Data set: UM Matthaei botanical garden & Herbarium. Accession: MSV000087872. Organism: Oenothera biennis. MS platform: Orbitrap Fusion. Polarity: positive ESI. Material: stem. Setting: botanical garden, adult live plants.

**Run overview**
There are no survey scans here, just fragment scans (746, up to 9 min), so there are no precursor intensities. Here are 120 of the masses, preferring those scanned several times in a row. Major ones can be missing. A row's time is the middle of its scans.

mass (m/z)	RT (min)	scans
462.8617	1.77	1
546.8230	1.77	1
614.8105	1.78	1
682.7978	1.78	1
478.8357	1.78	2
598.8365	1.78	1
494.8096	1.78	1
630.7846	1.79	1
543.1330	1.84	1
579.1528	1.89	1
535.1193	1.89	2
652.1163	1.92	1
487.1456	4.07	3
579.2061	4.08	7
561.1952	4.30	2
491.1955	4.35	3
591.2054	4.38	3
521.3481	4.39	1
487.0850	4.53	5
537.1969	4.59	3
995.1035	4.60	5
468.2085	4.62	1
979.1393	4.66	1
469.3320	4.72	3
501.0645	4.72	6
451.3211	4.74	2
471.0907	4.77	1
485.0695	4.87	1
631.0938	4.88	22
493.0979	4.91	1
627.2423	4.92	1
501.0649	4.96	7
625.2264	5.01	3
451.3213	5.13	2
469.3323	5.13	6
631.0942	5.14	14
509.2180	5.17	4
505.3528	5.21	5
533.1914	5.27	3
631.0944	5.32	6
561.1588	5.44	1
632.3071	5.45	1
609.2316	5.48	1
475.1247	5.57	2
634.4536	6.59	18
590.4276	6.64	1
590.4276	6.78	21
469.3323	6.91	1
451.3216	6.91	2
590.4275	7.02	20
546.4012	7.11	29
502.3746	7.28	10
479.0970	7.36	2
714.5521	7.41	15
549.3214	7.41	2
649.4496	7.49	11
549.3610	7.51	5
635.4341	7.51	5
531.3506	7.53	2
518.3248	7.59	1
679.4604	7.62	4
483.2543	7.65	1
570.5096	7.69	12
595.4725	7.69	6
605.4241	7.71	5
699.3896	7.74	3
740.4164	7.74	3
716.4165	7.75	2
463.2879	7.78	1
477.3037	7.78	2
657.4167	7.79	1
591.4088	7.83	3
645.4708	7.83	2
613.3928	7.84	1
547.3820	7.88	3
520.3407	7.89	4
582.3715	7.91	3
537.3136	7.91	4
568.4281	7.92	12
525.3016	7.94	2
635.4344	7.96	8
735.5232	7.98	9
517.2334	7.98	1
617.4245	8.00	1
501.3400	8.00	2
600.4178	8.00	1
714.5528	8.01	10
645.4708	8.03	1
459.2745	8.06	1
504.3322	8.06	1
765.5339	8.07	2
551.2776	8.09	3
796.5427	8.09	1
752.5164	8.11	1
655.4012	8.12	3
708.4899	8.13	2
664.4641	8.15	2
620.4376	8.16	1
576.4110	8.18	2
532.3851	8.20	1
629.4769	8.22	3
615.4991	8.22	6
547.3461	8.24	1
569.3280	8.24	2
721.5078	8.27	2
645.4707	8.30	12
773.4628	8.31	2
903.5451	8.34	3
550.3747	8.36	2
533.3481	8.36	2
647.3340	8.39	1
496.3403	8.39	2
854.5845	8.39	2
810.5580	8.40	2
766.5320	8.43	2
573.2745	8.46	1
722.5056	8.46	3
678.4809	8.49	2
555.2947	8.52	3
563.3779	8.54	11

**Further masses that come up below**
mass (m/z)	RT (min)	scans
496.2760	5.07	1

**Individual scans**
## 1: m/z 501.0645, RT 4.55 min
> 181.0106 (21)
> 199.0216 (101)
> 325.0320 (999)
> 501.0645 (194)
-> [M+Na]+ of C21H18O13; probably Quercetin-3-O-glucuronide, O=C(O)C1OC(Oc2c(-c3ccc(O)c(O)c3)oc3cc(O)cc(O)c3c2=O)C(O)C(O)C1O or a near isomer. Estimated probability 0.84.
Annotated peaks:
  199.0216 C6H8NaO6+
  325.0320 C15H10NaO7+ loss of C6H8O6
  501.0645 precursor

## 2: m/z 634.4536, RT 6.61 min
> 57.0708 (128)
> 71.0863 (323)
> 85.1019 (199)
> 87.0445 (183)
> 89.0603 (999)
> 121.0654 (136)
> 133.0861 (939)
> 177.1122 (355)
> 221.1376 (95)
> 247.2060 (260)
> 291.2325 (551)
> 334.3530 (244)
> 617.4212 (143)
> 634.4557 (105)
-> [M+NH4]+ of Nonoxynol-9 (C33H60O10); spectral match. C(COCCOCCOCCOCCOCCOCCO)OCCOCCOc1ccc(CCCCCCCCC)cc1.
Annotated peaks:
  57.0708 C4H9+ from *CCCC
  71.0863 C5H11+ from *CCCCC
  85.1019 C6H13+ from *CCCCCC
  87.0445 C4H7O2+
  89.0603 C4H9O2+ from *CCOCCO
  121.0654 C8H9O+
  133.0861 C6H13O3+ from *CCOCCOCCO
  177.1122 C8H17O4+ from *CCOCCOCCOCCO
  221.1376 C10H21O5+ from *CCOCCOCCOCCOCCO
  247.2060 C17H27O+ from *CCOc1ccc(CCCCCCCCC)cc1
  291.2325 C19H31O2+ from *CCOCCOc1ccc(CCCCCCCCC)cc1
  634.4557 precursor

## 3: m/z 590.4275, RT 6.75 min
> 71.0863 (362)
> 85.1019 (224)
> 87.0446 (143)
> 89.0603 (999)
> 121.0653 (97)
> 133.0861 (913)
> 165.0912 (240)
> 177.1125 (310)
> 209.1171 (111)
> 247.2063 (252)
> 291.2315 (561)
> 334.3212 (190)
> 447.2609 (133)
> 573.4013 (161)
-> Tentatively CCCCCCCCCc1ccc(OCCOCCOCCOCCOCCOCCOCCOCCO)cc1 or a related isomer (C31H56O9, [M+NH4]+). Estimated probability 0.53.
Structure candidates for C31H56O9 [M+NH4]+, most likely first:
  CCCCCCCCCc1ccc(OCCOCCOCCOCCOCCOCCOCCOCCO)cc1 0.42
  CCCCCCC(C)(C)c1ccc(OCCOCCOCCOCCOCCOCCOCCOCCO)cc1 0.07
  CCC(C)CCC(CC)c1ccc(OCCOCCOCCOCCOCCOCCOCCOCCO)cc1 0.03
  other 0.48
Annotated peaks:
  71.0863 C5H11+
  85.1019 C6H13+
  87.0446 C4H7O2+
  121.0653 C8H9O+
  165.0912 C10H13O2+
  209.1171 C12H17O3+
  247.2063 C17H27O+
  291.2315 C19H31O2+
  447.2609 C22H39O9+ loss of C9H21N
  573.4013 C31H57O9+ loss of NH3

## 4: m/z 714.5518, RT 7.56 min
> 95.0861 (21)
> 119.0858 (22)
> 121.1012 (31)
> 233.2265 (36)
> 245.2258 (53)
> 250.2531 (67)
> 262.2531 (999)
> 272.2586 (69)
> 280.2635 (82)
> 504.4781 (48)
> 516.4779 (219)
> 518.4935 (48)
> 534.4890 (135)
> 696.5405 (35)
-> A weak lead: HexCer 34:2;O3, C40H75NO9, [M+H]+. Estimated probability 0.63.
Annotated peaks:
  245.2258 C18H29+
  250.2531 C17H32N+
  262.2531 C18H32N+
  272.2586 C16H34NO2+
  280.2635 C18H34NO+
  504.4781 C33H62NO2+
  516.4779 C34H62NO2+ loss of C6H14O7
  518.4935 C34H64NO2+ loss of C6H12O7
  534.4890 C34H64NO3+ loss of C6H12O6

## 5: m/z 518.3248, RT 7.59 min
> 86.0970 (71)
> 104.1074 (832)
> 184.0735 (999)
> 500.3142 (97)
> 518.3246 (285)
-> Fragments are those of a lysophosphatidylcholine. Mass fits LPC 18:3, C26H48NO7P, as [M+H]+.
Annotated peaks:
  86.0970 C5H12N+
  104.1074 C5H14NO+
  184.0735 C5H15NO4P+
  500.3142 C26H47NO6P+ loss of H2O
  518.3246 precursor

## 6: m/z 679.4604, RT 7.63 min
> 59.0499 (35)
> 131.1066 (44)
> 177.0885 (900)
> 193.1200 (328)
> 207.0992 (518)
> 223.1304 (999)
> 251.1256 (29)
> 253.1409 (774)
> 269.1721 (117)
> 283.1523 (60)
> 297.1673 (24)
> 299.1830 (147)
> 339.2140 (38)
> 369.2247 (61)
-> [M+Na]+ of C33H68O12, probably PPG (11), CC(O)COC(C)COC(C)COC(C)COC(C)COC(C)COC(C)COC(C)COC(C)COC(C)COC(C)CO. Another ion of the same compound would help confirm this. Estimated probability 0.80.
Annotated peaks:
  131.1066 C7H15O2+
  269.1721 C13H26NaO4+
  299.1830 C14H28NaO5+

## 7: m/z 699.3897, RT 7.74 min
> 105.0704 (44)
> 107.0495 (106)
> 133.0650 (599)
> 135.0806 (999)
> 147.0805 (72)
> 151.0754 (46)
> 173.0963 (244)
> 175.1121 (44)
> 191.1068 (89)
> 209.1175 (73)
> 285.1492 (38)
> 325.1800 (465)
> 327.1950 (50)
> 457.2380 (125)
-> Tentatively CCCCOCC(O)COc1ccc(C(C)(C)c2ccc(OCC(O)COc3ccc(C(C)(C)c4ccc(OCC5CO5)cc4)cc3)cc2)cc1 or a related isomer (C43H54O8, [M+H]+). Estimated probability 0.52.
Structure candidates for C43H54O8 [M+H]+, most likely first:
  CCCCOCC(O)COc1ccc(C(C)(C)c2ccc(OCC(O)COc3ccc(C(C)(C)c4ccc(OCC5CO5)cc4)cc3)cc2)cc1 0.40
  CC(C)COCC(O)COc1ccc(C(C)(C)c2ccc(OCC(O)COc3ccc(C(C)(C)c4ccc(OCC5CO5)cc4)cc3)cc2)cc1 0.12
  other 0.48
Annotated peaks:
  105.0704 C8H9+
  107.0495 C7H7O+
  133.0650 C9H9O+
  135.0806 C9H11O+
  147.0805 C10H11O+
  151.0754 C9H11O2+
  173.0963 C12H13O+
  175.1121 C12H15O+
  191.1068 C12H15O2+
  209.1175 C12H17O3+
  325.1800 C21H25O3+
  327.1950 C21H27O3+
  457.2380 C30H33O4+

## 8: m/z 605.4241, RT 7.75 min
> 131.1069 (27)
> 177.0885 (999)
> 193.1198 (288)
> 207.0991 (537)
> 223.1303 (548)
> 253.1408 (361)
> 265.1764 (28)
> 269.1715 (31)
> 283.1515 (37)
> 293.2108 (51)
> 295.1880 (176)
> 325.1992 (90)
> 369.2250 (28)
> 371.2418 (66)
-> Tentatively Polidocanol, CCCCCCCCCCCCOCCOCCOCCOCCOCCOCCOCCOCCOCCO or a related isomer (C30H62O10, [M+Na]+). Another ion of the same compound would help confirm this. Estimated probability 0.68.
Annotated peaks:
  293.2108 C18H29O3+
  371.2418 C18H36NaO6+

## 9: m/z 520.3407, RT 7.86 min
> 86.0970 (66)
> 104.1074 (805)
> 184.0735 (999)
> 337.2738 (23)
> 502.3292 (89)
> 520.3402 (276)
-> Level 3: LPC 18:2 | C26H50NO7P | [M+H]+.
Annotated peaks:
  86.0970 C5H12N+
  104.1074 C5H14NO+
  184.0735 C5H15NO4P+
  502.3292 C26H49NO6P+ loss of H2O
  520.3402 precursor

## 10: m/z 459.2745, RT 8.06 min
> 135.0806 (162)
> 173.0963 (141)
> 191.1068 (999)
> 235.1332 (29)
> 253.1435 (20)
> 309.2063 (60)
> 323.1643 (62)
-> [M+H]+ of C27H38O6, probably CCCCOCCOCC(O)COc1ccc(C(C)(C)c2ccc(OCC3CO3)cc2)cc1. Estimated probability 0.71.
Structure candidates for C27H38O6 [M+H]+, most likely first:
  CCCCOCCOCC(O)COc1ccc(C(C)(C)c2ccc(OCC3CO3)cc2)cc1 0.71
  other 0.29
Annotated peaks:
  135.0806 C9H11O+
  173.0963 C12H13O+
  191.1068 C12H15O2+ from *C(C)(C)c1ccc(OCC2CO2)cc1
  309.2063 C18H29O4+ from *C(C)(C)c1ccc(OCC(O)COCCOCCCC)cc1

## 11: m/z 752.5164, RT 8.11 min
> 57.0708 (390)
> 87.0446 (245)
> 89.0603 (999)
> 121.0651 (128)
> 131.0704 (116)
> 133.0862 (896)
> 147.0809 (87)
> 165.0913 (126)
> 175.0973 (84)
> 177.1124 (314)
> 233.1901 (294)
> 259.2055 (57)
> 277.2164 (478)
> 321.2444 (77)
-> [M+NH4]+ of C38H70O13, probably CC(C)(C)CC(C)(C)c1ccc(OCCOCCOCCOCCOCCOCCOCCOCCOCCOCCOCCOCCO)cc1. Estimated probability 0.74. Class: Benzene and substituted derivatives.
Structure candidates for C38H70O13 [M+NH4]+, most likely first:
  CC(C)(C)CC(C)(C)c1ccc(OCCOCCOCCOCCOCCOCCOCCOCCOCCOCCOCCOCCO)cc1 0.74
  CCCCCCCCc1ccc(OCCOCCOCCOCCOCCOCCOCCOCCOCCOCCOCCOCCO)cc1 0.04
  other 0.22
Annotated peaks:
  57.0708 C4H9+ from *C(C)(C)C
  87.0446 C4H7O2+
  89.0603 C4H9O2+ from *CCOCCO
  121.0651 C8H9O+
  131.0704 C6H11O3+
  133.0862 C6H13O3+ from *CCOCCOCCO
  147.0809 C10H11O+
  165.0913 C10H13O2+
  175.0973 C8H15O4+
  177.1124 C8H17O4+ from *CCOCCOCCOCCO
  233.1901 C16H25O+ from *CCOc1ccc(C(C)(C)CC(C)(C)C)cc1
  259.2055 C18H27O+
  277.2164 C18H29O2+ from *CCOCCOc1ccc(C(C)(C)CC(C)(C)C)cc1
  321.2444 C20H33O3+ from *CCOCCOCCOc1ccc(C(C)(C)CC(C)(C)C)cc1

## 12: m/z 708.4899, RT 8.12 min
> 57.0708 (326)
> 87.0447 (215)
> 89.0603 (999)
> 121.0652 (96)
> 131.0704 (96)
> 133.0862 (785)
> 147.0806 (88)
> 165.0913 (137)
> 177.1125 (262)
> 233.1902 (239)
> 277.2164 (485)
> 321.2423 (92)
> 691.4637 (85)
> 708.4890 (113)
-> Tentatively Octoxynol-11, CC(C)(C)CC(C)(C)c1ccc(OCCOCCOCCOCCOCCOCCOCCOCCOCCOCCOCCO)cc1 (C36H66O12, [M+NH4]+). Estimated probability 0.57.
Structure candidates for C36H66O12 [M+NH4]+, most likely first:
  Octoxynol-11, CC(C)(C)CC(C)(C)c1ccc(OCCOCCOCCOCCOCCOCCOCCOCCOCCOCCOCCO)cc1 0.57
  CCCCCCCCc1ccc(OCCOCCOCCOCCOCCOCCOCCOCCOCCOCCOCCO)cc1 0.08
  other 0.35
Annotated peaks:
  57.0708 C4H9+
  87.0447 C4H7O2+
  89.0603 C4H9O2+
  121.0652 C8H9O+
  131.0704 C6H11O3+
  133.0862 C6H13O3+
  147.0806 C10H11O+
  165.0913 C10H13O2+
  177.1125 C8H17O4+
  233.1902 C16H25O+
  277.2164 C18H29O2+
  321.2423 C20H33O3+
  691.4637 C36H67O12+ loss of NH3
  708.4890 precursor

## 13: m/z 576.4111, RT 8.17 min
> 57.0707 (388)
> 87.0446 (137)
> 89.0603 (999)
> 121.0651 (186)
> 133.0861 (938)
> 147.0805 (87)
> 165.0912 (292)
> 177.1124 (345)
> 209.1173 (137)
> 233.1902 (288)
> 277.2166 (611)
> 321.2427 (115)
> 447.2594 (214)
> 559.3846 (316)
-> Tentatively Anapoe-X-114, CC(C)(C)CC(C)(C)c1ccc(OCCOCCOCCOCCOCCOCCOCCOCCO)cc1 (C30H54O9, [M+NH4]+). Estimated probability 0.54.
Structure candidates for C30H54O9 [M+NH4]+, most likely first:
  Anapoe-X-114, CC(C)(C)CC(C)(C)c1ccc(OCCOCCOCCOCCOCCOCCOCCOCCO)cc1 0.54
  CCCCCCCCc1ccc(OCCOCCOCCOCCOCCOCCOCCOCCO)cc1 0.11
  other 0.35
Annotated peaks:
  57.0707 C4H9+
  87.0446 C4H7O2+
  89.0603 C4H9O2+
  121.0651 C8H9O+
  133.0861 C6H13O3+
  147.0805 C10H11O+
  165.0912 C10H13O2+
  177.1124 C8H17O4+
  209.1173 C12H17O3+
  233.1902 C16H25O+
  277.2166 C18H29O2+
  447.2594 C22H39O9+ loss of C8H19N
  559.3846 C30H55O9+ loss of NH3

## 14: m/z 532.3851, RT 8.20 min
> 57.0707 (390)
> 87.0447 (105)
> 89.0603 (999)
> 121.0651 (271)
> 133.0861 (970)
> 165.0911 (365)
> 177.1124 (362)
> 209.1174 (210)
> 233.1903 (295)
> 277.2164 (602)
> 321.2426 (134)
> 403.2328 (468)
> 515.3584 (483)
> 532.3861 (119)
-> [M+NH4]+ of C28H50O8, probably CC(C)(C)CC(C)(C)c1ccc(OCCOCCOCCOCCOCCOCCOCCO)cc1. Estimated probability 0.79.
Structure candidates for C28H50O8 [M+NH4]+, most likely first:
  CC(C)(C)CC(C)(C)c1ccc(OCCOCCOCCOCCOCCOCCOCCO)cc1 0.79
  other 0.21
Annotated peaks:
  57.0707 C4H9+ from *C(C)(C)C
  87.0447 C4H7O2+
  121.0651 C8H9O+
  165.0911 C10H13O2+
  209.1174 C12H17O3+
  233.1903 C16H25O+ from *CCOc1ccc(C(C)(C)CC(C)(C)C)cc1
  277.2164 C18H29O2+ from *CCOCCOc1ccc(C(C)(C)CC(C)(C)C)cc1
  403.2328 C20H35O8+ from *c1ccc(OCCOCCOCCOCCOCCOCCOCCO)cc1
  515.3584 C28H51O8+ loss of NH3
  532.3861 precursor

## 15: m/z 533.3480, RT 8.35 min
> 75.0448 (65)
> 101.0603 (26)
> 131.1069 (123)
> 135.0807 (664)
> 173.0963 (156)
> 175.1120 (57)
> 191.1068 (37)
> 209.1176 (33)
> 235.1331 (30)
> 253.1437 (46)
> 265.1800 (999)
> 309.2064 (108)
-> [M+H]+ of C31H48O7, probably CCCCOCCOCC(O)COc1ccc(C(C)(C)c2ccc(OCC(O)COCCCC)cc2)cc1. Estimated probability 0.74.
Structure candidates for C31H48O7 [M+H]+, most likely first:
  CCCCOCCOCC(O)COc1ccc(C(C)(C)c2ccc(OCC(O)COCCCC)cc2)cc1 0.74
  other 0.26
Annotated peaks:
  75.0448 C3H7O2+
  131.1069 C7H15O2+
  135.0807 C9H11O+
  173.0963 C12H13O+
  175.1120 C12H15O+
  253.1437 C14H21O4+
  265.1800 C16H25O3+ from *C(C)(C)c1ccc(OCC(O)COCCCC)cc1
  309.2064 C18H29O4+ from *C(C)(C)c1ccc(OCC(O)COCCOCCCC)cc1

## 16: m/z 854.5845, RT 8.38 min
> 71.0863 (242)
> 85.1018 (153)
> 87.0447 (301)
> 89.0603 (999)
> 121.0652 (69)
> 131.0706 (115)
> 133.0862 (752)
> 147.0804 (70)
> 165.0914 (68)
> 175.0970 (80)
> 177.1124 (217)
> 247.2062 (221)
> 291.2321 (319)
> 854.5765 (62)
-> Tentatively CCCCCCCCCc1ccc(OCCOCCOCCOCCOCCOCCOCCOCCOCCOCCOCCOCCOCCOCCO)cc1 or a related isomer (C43H80O15, [M+NH4]+). Estimated probability 0.52.
Structure candidates for C43H80O15 [M+NH4]+, most likely first:
  CCCCCCCCCc1ccc(OCCOCCOCCOCCOCCOCCOCCOCCOCCOCCOCCOCCOCCOCCO)cc1 0.33
  CCC(C)CCC(CC)c1ccc(OCCOCCOCCOCCOCCOCCOCCOCCOCCOCCOCCOCCOCCOCCO)cc1 0.06
  CCCCCCC(C)(C)c1ccc(OCCOCCOCCOCCOCCOCCOCCOCCOCCOCCOCCOCCOCCOCCO)cc1 0.04
  other 0.57
Annotated peaks:
  71.0863 C5H11+
  85.1018 C6H13+
  87.0447 C4H7O2+
  89.0603 C4H9O2+
  121.0652 C8H9O+
  131.0706 C6H11O3+
  133.0862 C6H13O3+
  147.0804 C10H11O+
  165.0914 C10H13O2+
  175.0970 C8H15O4+
  177.1124 C8H17O4+
  247.2062 C17H27O+
  291.2321 C19H31O2+
  854.5765 precursor

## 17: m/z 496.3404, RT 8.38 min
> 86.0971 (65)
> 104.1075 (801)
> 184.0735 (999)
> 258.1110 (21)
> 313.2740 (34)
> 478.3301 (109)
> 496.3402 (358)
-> LPC 16:0, C24H50NO7P, [M+H]+; lysophosphatidylcholine by its class-specific fragments.
Annotated peaks:
  86.0971 C5H12N+
  104.1075 C5H14NO+
  184.0735 C5H15NO4P+
  478.3301 C24H49NO6P+ loss of H2O
  496.3402 precursor

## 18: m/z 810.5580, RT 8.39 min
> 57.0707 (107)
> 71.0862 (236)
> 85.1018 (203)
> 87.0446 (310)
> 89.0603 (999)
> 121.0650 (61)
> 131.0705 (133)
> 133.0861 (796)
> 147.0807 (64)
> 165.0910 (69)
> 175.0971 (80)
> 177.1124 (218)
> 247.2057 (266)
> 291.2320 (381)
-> Tentatively CCCCCCCCCc1ccc(OCCOCCOCCOCCOCCOCCOCCOCCOCCOCCOCCOCCOCCO)cc1 or a related isomer (C41H76O14, [M+NH4]+). Estimated probability 0.52.
Structure candidates for C41H76O14 [M+NH4]+, most likely first:
  CCCCCCCCCc1ccc(OCCOCCOCCOCCOCCOCCOCCOCCOCCOCCOCCOCCOCCO)cc1 0.23
  CCCCCCC(C)(C)c1ccc(OCCOCCOCCOCCOCCOCCOCCOCCOCCOCCOCCOCCOCCO)cc1 0.05
  CCC(C)CCC(CC)c1ccc(OCCOCCOCCOCCOCCOCCOCCOCCOCCOCCOCCOCCOCCO)cc1 0.05
  CCCCCC(C)(CC)c1ccc(OCCOCCOCCOCCOCCOCCOCCOCCOCCOCCOCCOCCOCCO)cc1 0.03
  other 0.64
Annotated peaks:
  57.0707 C4H9+
  71.0862 C5H11+
  85.1018 C6H13+
  87.0446 C4H7O2+
  89.0603 C4H9O2+
  121.0650 C8H9O+
  131.0705 C6H11O3+
  133.0861 C6H13O3+
  147.0807 C10H11O+
  165.0910 C10H13O2+
  175.0971 C8H15O4+
  177.1124 C8H17O4+
  247.2057 C17H27O+
  291.2320 C19H31O2+

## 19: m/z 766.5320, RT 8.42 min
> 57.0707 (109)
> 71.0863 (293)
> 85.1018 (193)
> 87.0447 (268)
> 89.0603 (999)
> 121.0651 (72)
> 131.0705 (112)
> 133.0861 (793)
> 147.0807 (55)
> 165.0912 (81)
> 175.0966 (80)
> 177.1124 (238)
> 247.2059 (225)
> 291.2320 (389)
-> Tentatively CCCCCCCCCc1ccc(OCCOCCOCCOCCOCCOCCOCCOCCOCCOCCOCCOCCO)cc1 or a related isomer (C39H72O13, [M+NH4]+). Estimated probability 0.52.
Structure candidates for C39H72O13 [M+NH4]+, most likely first:
  CCCCCCCCCc1ccc(OCCOCCOCCOCCOCCOCCOCCOCCOCCOCCOCCOCCO)cc1 0.33
  CCCCCCC(C)(C)c1ccc(OCCOCCOCCOCCOCCOCCOCCOCCOCCOCCOCCOCCO)cc1 0.04
  other 0.63
Annotated peaks:
  57.0707 C4H9+
  71.0863 C5H11+
  85.1018 C6H13+
  87.0447 C4H7O2+
  89.0603 C4H9O2+
  121.0651 C8H9O+
  131.0705 C6H11O3+
  133.0861 C6H13O3+
  147.0807 C10H11O+
  165.0912 C10H13O2+
  175.0966 C8H15O4+
  177.1124 C8H17O4+
  247.2059 C17H27O+
  291.2320 C19H31O2+

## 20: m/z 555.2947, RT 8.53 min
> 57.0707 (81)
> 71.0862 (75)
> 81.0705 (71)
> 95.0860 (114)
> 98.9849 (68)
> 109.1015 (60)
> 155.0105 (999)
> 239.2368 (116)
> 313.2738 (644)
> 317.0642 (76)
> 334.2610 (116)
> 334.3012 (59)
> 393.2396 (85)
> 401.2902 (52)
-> [M+H-H2O]+ of LPI 16:0, C25H49O12P. Estimated probability 0.90.
Annotated peaks:
  57.0707 C4H9+
  71.0862 C5H11+
  81.0705 C6H9+
  95.0860 C7H11+
  98.9849 H4O4P+
  109.1015 C8H13+
  155.0105 C3H8O5P+
  239.2368 C16H31O+
  313.2738 C19H37O3+
  317.0642 C9H18O10P+
  393.2396 C19H38O6P+ loss of C6H10O5
  401.2902 C22H41O6+ loss of C3H7O5P

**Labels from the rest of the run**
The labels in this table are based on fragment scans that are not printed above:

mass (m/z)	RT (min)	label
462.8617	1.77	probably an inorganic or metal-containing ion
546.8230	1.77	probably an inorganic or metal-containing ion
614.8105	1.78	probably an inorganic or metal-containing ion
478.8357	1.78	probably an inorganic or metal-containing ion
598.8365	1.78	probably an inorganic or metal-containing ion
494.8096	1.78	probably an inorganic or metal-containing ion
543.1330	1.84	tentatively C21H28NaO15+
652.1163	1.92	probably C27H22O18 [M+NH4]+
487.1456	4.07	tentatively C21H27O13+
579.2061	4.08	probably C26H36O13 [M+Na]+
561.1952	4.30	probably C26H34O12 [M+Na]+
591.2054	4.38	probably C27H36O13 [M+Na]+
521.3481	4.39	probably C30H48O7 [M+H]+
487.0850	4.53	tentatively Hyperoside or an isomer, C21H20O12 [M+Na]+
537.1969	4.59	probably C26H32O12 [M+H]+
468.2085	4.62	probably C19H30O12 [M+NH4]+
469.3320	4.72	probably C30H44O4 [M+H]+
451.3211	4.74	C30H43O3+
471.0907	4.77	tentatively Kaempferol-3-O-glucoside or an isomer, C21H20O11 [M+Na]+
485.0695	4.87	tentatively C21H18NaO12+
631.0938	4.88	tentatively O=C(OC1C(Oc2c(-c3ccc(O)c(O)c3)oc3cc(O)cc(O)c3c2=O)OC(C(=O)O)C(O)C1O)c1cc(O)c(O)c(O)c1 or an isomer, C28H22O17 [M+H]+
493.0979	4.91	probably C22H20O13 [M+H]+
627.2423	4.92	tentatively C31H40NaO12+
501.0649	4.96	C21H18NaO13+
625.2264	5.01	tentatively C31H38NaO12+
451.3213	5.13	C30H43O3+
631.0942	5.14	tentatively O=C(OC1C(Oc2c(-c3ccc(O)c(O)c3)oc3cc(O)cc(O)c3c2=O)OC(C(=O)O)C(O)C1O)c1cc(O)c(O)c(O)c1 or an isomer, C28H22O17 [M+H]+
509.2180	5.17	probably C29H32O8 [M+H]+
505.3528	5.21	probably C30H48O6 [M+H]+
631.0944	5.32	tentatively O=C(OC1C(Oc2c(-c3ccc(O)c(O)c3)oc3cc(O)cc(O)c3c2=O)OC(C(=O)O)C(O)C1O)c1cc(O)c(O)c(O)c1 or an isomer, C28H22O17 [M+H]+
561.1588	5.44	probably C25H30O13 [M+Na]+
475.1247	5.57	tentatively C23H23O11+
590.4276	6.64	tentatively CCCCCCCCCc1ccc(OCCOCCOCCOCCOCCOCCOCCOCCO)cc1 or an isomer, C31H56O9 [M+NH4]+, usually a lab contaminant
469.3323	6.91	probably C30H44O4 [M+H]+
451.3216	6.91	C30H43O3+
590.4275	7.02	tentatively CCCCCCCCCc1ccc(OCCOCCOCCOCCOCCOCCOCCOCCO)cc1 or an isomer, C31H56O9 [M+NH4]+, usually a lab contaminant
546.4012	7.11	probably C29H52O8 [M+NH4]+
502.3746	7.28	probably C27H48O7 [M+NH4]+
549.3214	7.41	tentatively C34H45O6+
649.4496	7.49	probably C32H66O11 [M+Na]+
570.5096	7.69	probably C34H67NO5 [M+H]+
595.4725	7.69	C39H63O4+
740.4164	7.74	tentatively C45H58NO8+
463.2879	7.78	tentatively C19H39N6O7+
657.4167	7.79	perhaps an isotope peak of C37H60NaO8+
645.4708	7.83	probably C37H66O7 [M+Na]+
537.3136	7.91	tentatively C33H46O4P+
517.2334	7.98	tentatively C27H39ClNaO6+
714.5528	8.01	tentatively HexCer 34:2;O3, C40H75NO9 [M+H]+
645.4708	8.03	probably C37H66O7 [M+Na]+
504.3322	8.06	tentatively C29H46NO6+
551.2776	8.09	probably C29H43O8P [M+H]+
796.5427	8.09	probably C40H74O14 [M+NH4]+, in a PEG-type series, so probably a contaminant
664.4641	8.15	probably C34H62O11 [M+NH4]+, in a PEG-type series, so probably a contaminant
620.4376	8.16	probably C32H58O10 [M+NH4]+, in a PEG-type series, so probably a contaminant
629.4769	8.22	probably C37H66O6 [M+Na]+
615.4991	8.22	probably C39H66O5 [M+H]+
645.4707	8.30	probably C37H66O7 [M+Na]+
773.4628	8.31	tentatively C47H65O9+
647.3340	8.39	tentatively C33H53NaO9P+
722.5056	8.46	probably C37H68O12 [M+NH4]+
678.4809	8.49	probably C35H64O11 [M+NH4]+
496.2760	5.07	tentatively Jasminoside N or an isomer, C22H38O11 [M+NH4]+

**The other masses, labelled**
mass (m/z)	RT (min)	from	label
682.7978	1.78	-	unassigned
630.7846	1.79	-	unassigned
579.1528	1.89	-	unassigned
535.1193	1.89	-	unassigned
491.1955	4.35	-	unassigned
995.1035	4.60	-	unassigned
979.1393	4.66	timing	probably [2M+Na]+ of the molecule that gives 501.0645 (likely Quercetin-3-O-glucuronide or an isomer)
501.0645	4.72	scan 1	likely Quercetin-3-O-glucuronide or an isomer, C21H18O13 [M+Na]+
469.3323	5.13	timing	probably [M+H-2H2O]+ of the molecule that gives 505.3528 (C30H48O6)
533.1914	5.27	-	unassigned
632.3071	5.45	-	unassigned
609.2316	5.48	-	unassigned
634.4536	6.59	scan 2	putatively Nonoxynol-9, C33H60O10 [M+NH4]+, usually a lab contaminant
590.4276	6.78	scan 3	tentatively CCCCCCCCCc1ccc(OCCOCCOCCOCCOCCOCCOCCOCCO)cc1 or an isomer, C31H56O9 [M+NH4]+, usually a lab contaminant
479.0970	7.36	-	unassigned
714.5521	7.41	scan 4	tentatively HexCer 34:2;O3, C40H75NO9 [M+H]+
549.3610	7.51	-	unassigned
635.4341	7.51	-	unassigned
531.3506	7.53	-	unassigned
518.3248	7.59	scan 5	LPC 18:3, C26H48NO7P [M+H]+
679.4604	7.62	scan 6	likely PPG (11), C33H68O12 [M+Na]+, usually a lab contaminant
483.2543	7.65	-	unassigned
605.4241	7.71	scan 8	tentatively Polidocanol or an isomer, C30H62O10 [M+Na]+, usually a lab contaminant
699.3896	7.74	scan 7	tentatively CCCCOCC(O)COc1ccc(C(C)(C)c2ccc(OCC(O)COc3ccc(C(C)(C)c4ccc(OCC5CO5)cc4)cc3)cc2)cc1 or an isomer, C43H54O8 [M+H]+
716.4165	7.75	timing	probably [M+NH4]+ of the molecule that gives 699.3896 (C43H54O8)
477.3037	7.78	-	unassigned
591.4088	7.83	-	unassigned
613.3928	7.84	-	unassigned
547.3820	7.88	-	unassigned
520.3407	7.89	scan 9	LPC 18:2, C26H50NO7P [M+H]+
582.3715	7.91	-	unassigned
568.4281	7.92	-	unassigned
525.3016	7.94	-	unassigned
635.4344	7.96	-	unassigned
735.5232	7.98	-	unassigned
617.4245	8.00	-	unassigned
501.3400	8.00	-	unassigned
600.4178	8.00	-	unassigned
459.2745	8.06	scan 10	likely CCCCOCCOCC(O)COc1ccc(C(C)(C)c2ccc(OCC3CO3)cc2)cc1, C27H38O6 [M+H]+, usually a lab contaminant
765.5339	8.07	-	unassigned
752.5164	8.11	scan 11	likely CC(C)(C)CC(C)(C)c1ccc(OCCOCCOCCOCCOCCOCCOCCOCCOCCOCCOCCOCCO)cc1, C38H70O13 [M+NH4]+, usually a lab contaminant
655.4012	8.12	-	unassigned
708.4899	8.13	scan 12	tentatively Octoxynol-11, C36H66O12 [M+NH4]+, usually a lab contaminant
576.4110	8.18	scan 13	tentatively Anapoe-X-114, C30H54O9 [M+NH4]+, usually a lab contaminant
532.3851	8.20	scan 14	likely CC(C)(C)CC(C)(C)c1ccc(OCCOCCOCCOCCOCCOCCOCCO)cc1, C28H50O8 [M+NH4]+, usually a lab contaminant
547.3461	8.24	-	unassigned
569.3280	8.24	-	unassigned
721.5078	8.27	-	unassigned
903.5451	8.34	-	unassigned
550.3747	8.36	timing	probably [M+NH4]+ of the molecule that gives 533.3481 (C31H48O7), usually a lab contaminant
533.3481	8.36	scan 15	likely CCCCOCCOCC(O)COc1ccc(C(C)(C)c2ccc(OCC(O)COCCCC)cc2)cc1, C31H48O7 [M+H]+, usually a lab contaminant
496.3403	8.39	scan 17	LPC 16:0, C24H50NO7P [M+H]+
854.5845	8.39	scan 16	tentatively CCCCCCCCCc1ccc(OCCOCCOCCOCCOCCOCCOCCOCCOCCOCCOCCOCCOCCOCCO)cc1 or an isomer, C43H80O15 [M+NH4]+, usually a lab contaminant
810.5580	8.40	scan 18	tentatively CCCCCCCCCc1ccc(OCCOCCOCCOCCOCCOCCOCCOCCOCCOCCOCCOCCOCCO)cc1 or an isomer, C41H76O14 [M+NH4]+, usually a lab contaminant
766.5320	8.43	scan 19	tentatively CCCCCCCCCc1ccc(OCCOCCOCCOCCOCCOCCOCCOCCOCCOCCOCCOCCO)cc1 or an isomer, C39H72O13 [M+NH4]+, usually a lab contaminant
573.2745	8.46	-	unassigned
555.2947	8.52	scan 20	LPI 16:0, C25H49O12P [M+H-H2O]+
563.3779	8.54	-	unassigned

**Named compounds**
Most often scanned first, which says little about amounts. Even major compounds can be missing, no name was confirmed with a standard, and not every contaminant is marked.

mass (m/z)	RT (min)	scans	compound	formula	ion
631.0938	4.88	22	tentatively O=C(OC1C(Oc2c(-c3ccc(O)c(O)c3)oc3cc(O)cc(O)c3c2=O)OC(C(=O)O)C(O)C1O)c1cc(O)c(O)c(O)c1 or an isomer	C28H22O17	[M+H]+
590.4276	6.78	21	tentatively CCCCCCCCCc1ccc(OCCOCCOCCOCCOCCOCCOCCOCCO)cc1 or an isomer, usually a lab contaminant	C31H56O9	[M+NH4]+
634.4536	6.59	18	putatively Nonoxynol-9, usually a lab contaminant	C33H60O10	[M+NH4]+
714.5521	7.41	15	tentatively HexCer 34:2;O3	C40H75NO9	[M+H]+
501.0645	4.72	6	likely Quercetin-3-O-glucuronide or an isomer	C21H18O13	[M+Na]+
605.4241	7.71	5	tentatively Polidocanol or an isomer, usually a lab contaminant	C30H62O10	[M+Na]+
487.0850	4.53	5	tentatively Hyperoside or an isomer	C21H20O12	[M+Na]+
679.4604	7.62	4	likely PPG (11), usually a lab contaminant	C33H68O12	[M+Na]+
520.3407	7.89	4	LPC 18:2	C26H50NO7P	[M+H]+
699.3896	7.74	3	tentatively CCCCOCC(O)COc1ccc(C(C)(C)c2ccc(OCC(O)COc3ccc(C(C)(C)c4ccc(OCC5CO5)cc4)cc3)cc2)cc1 or an isomer	C43H54O8	[M+H]+
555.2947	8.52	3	LPI 16:0	C25H49O12P	[M+H-H2O]+
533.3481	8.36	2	likely CCCCOCCOCC(O)COc1ccc(C(C)(C)c2ccc(OCC(O)COCCCC)cc2)cc1, usually a lab contaminant	C31H48O7	[M+H]+
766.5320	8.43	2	tentatively CCCCCCCCCc1ccc(OCCOCCOCCOCCOCCOCCOCCOCCOCCOCCOCCOCCO)cc1 or an isomer, usually a lab contaminant	C39H72O13	[M+NH4]+
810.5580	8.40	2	tentatively CCCCCCCCCc1ccc(OCCOCCOCCOCCOCCOCCOCCOCCOCCOCCOCCOCCOCCO)cc1 or an isomer, usually a lab contaminant	C41H76O14	[M+NH4]+
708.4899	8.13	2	tentatively Octoxynol-11, usually a lab contaminant	C36H66O12	[M+NH4]+
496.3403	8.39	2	LPC 16:0	C24H50NO7P	[M+H]+
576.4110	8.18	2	tentatively Anapoe-X-114, usually a lab contaminant	C30H54O9	[M+NH4]+
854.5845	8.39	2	tentatively CCCCCCCCCc1ccc(OCCOCCOCCOCCOCCOCCOCCOCCOCCOCCOCCOCCOCCOCCO)cc1 or an isomer, usually a lab contaminant	C43H80O15	[M+NH4]+
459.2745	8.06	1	likely CCCCOCCOCC(O)COc1ccc(C(C)(C)c2ccc(OCC3CO3)cc2)cc1, usually a lab contaminant	C27H38O6	[M+H]+
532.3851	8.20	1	likely CC(C)(C)CC(C)(C)c1ccc(OCCOCCOCCOCCOCCOCCOCCO)cc1, usually a lab contaminant	C28H50O8	[M+NH4]+
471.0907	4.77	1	tentatively Kaempferol-3-O-glucoside or an isomer	C21H20O11	[M+Na]+
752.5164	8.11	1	likely CC(C)(C)CC(C)(C)c1ccc(OCCOCCOCCOCCOCCOCCOCCOCCOCCOCCOCCOCCO)cc1, usually a lab contaminant	C38H70O13	[M+NH4]+
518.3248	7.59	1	LPC 18:3	C26H48NO7P	[M+H]+
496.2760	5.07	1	tentatively Jasminoside N or an isomer	C22H38O11	[M+NH4]+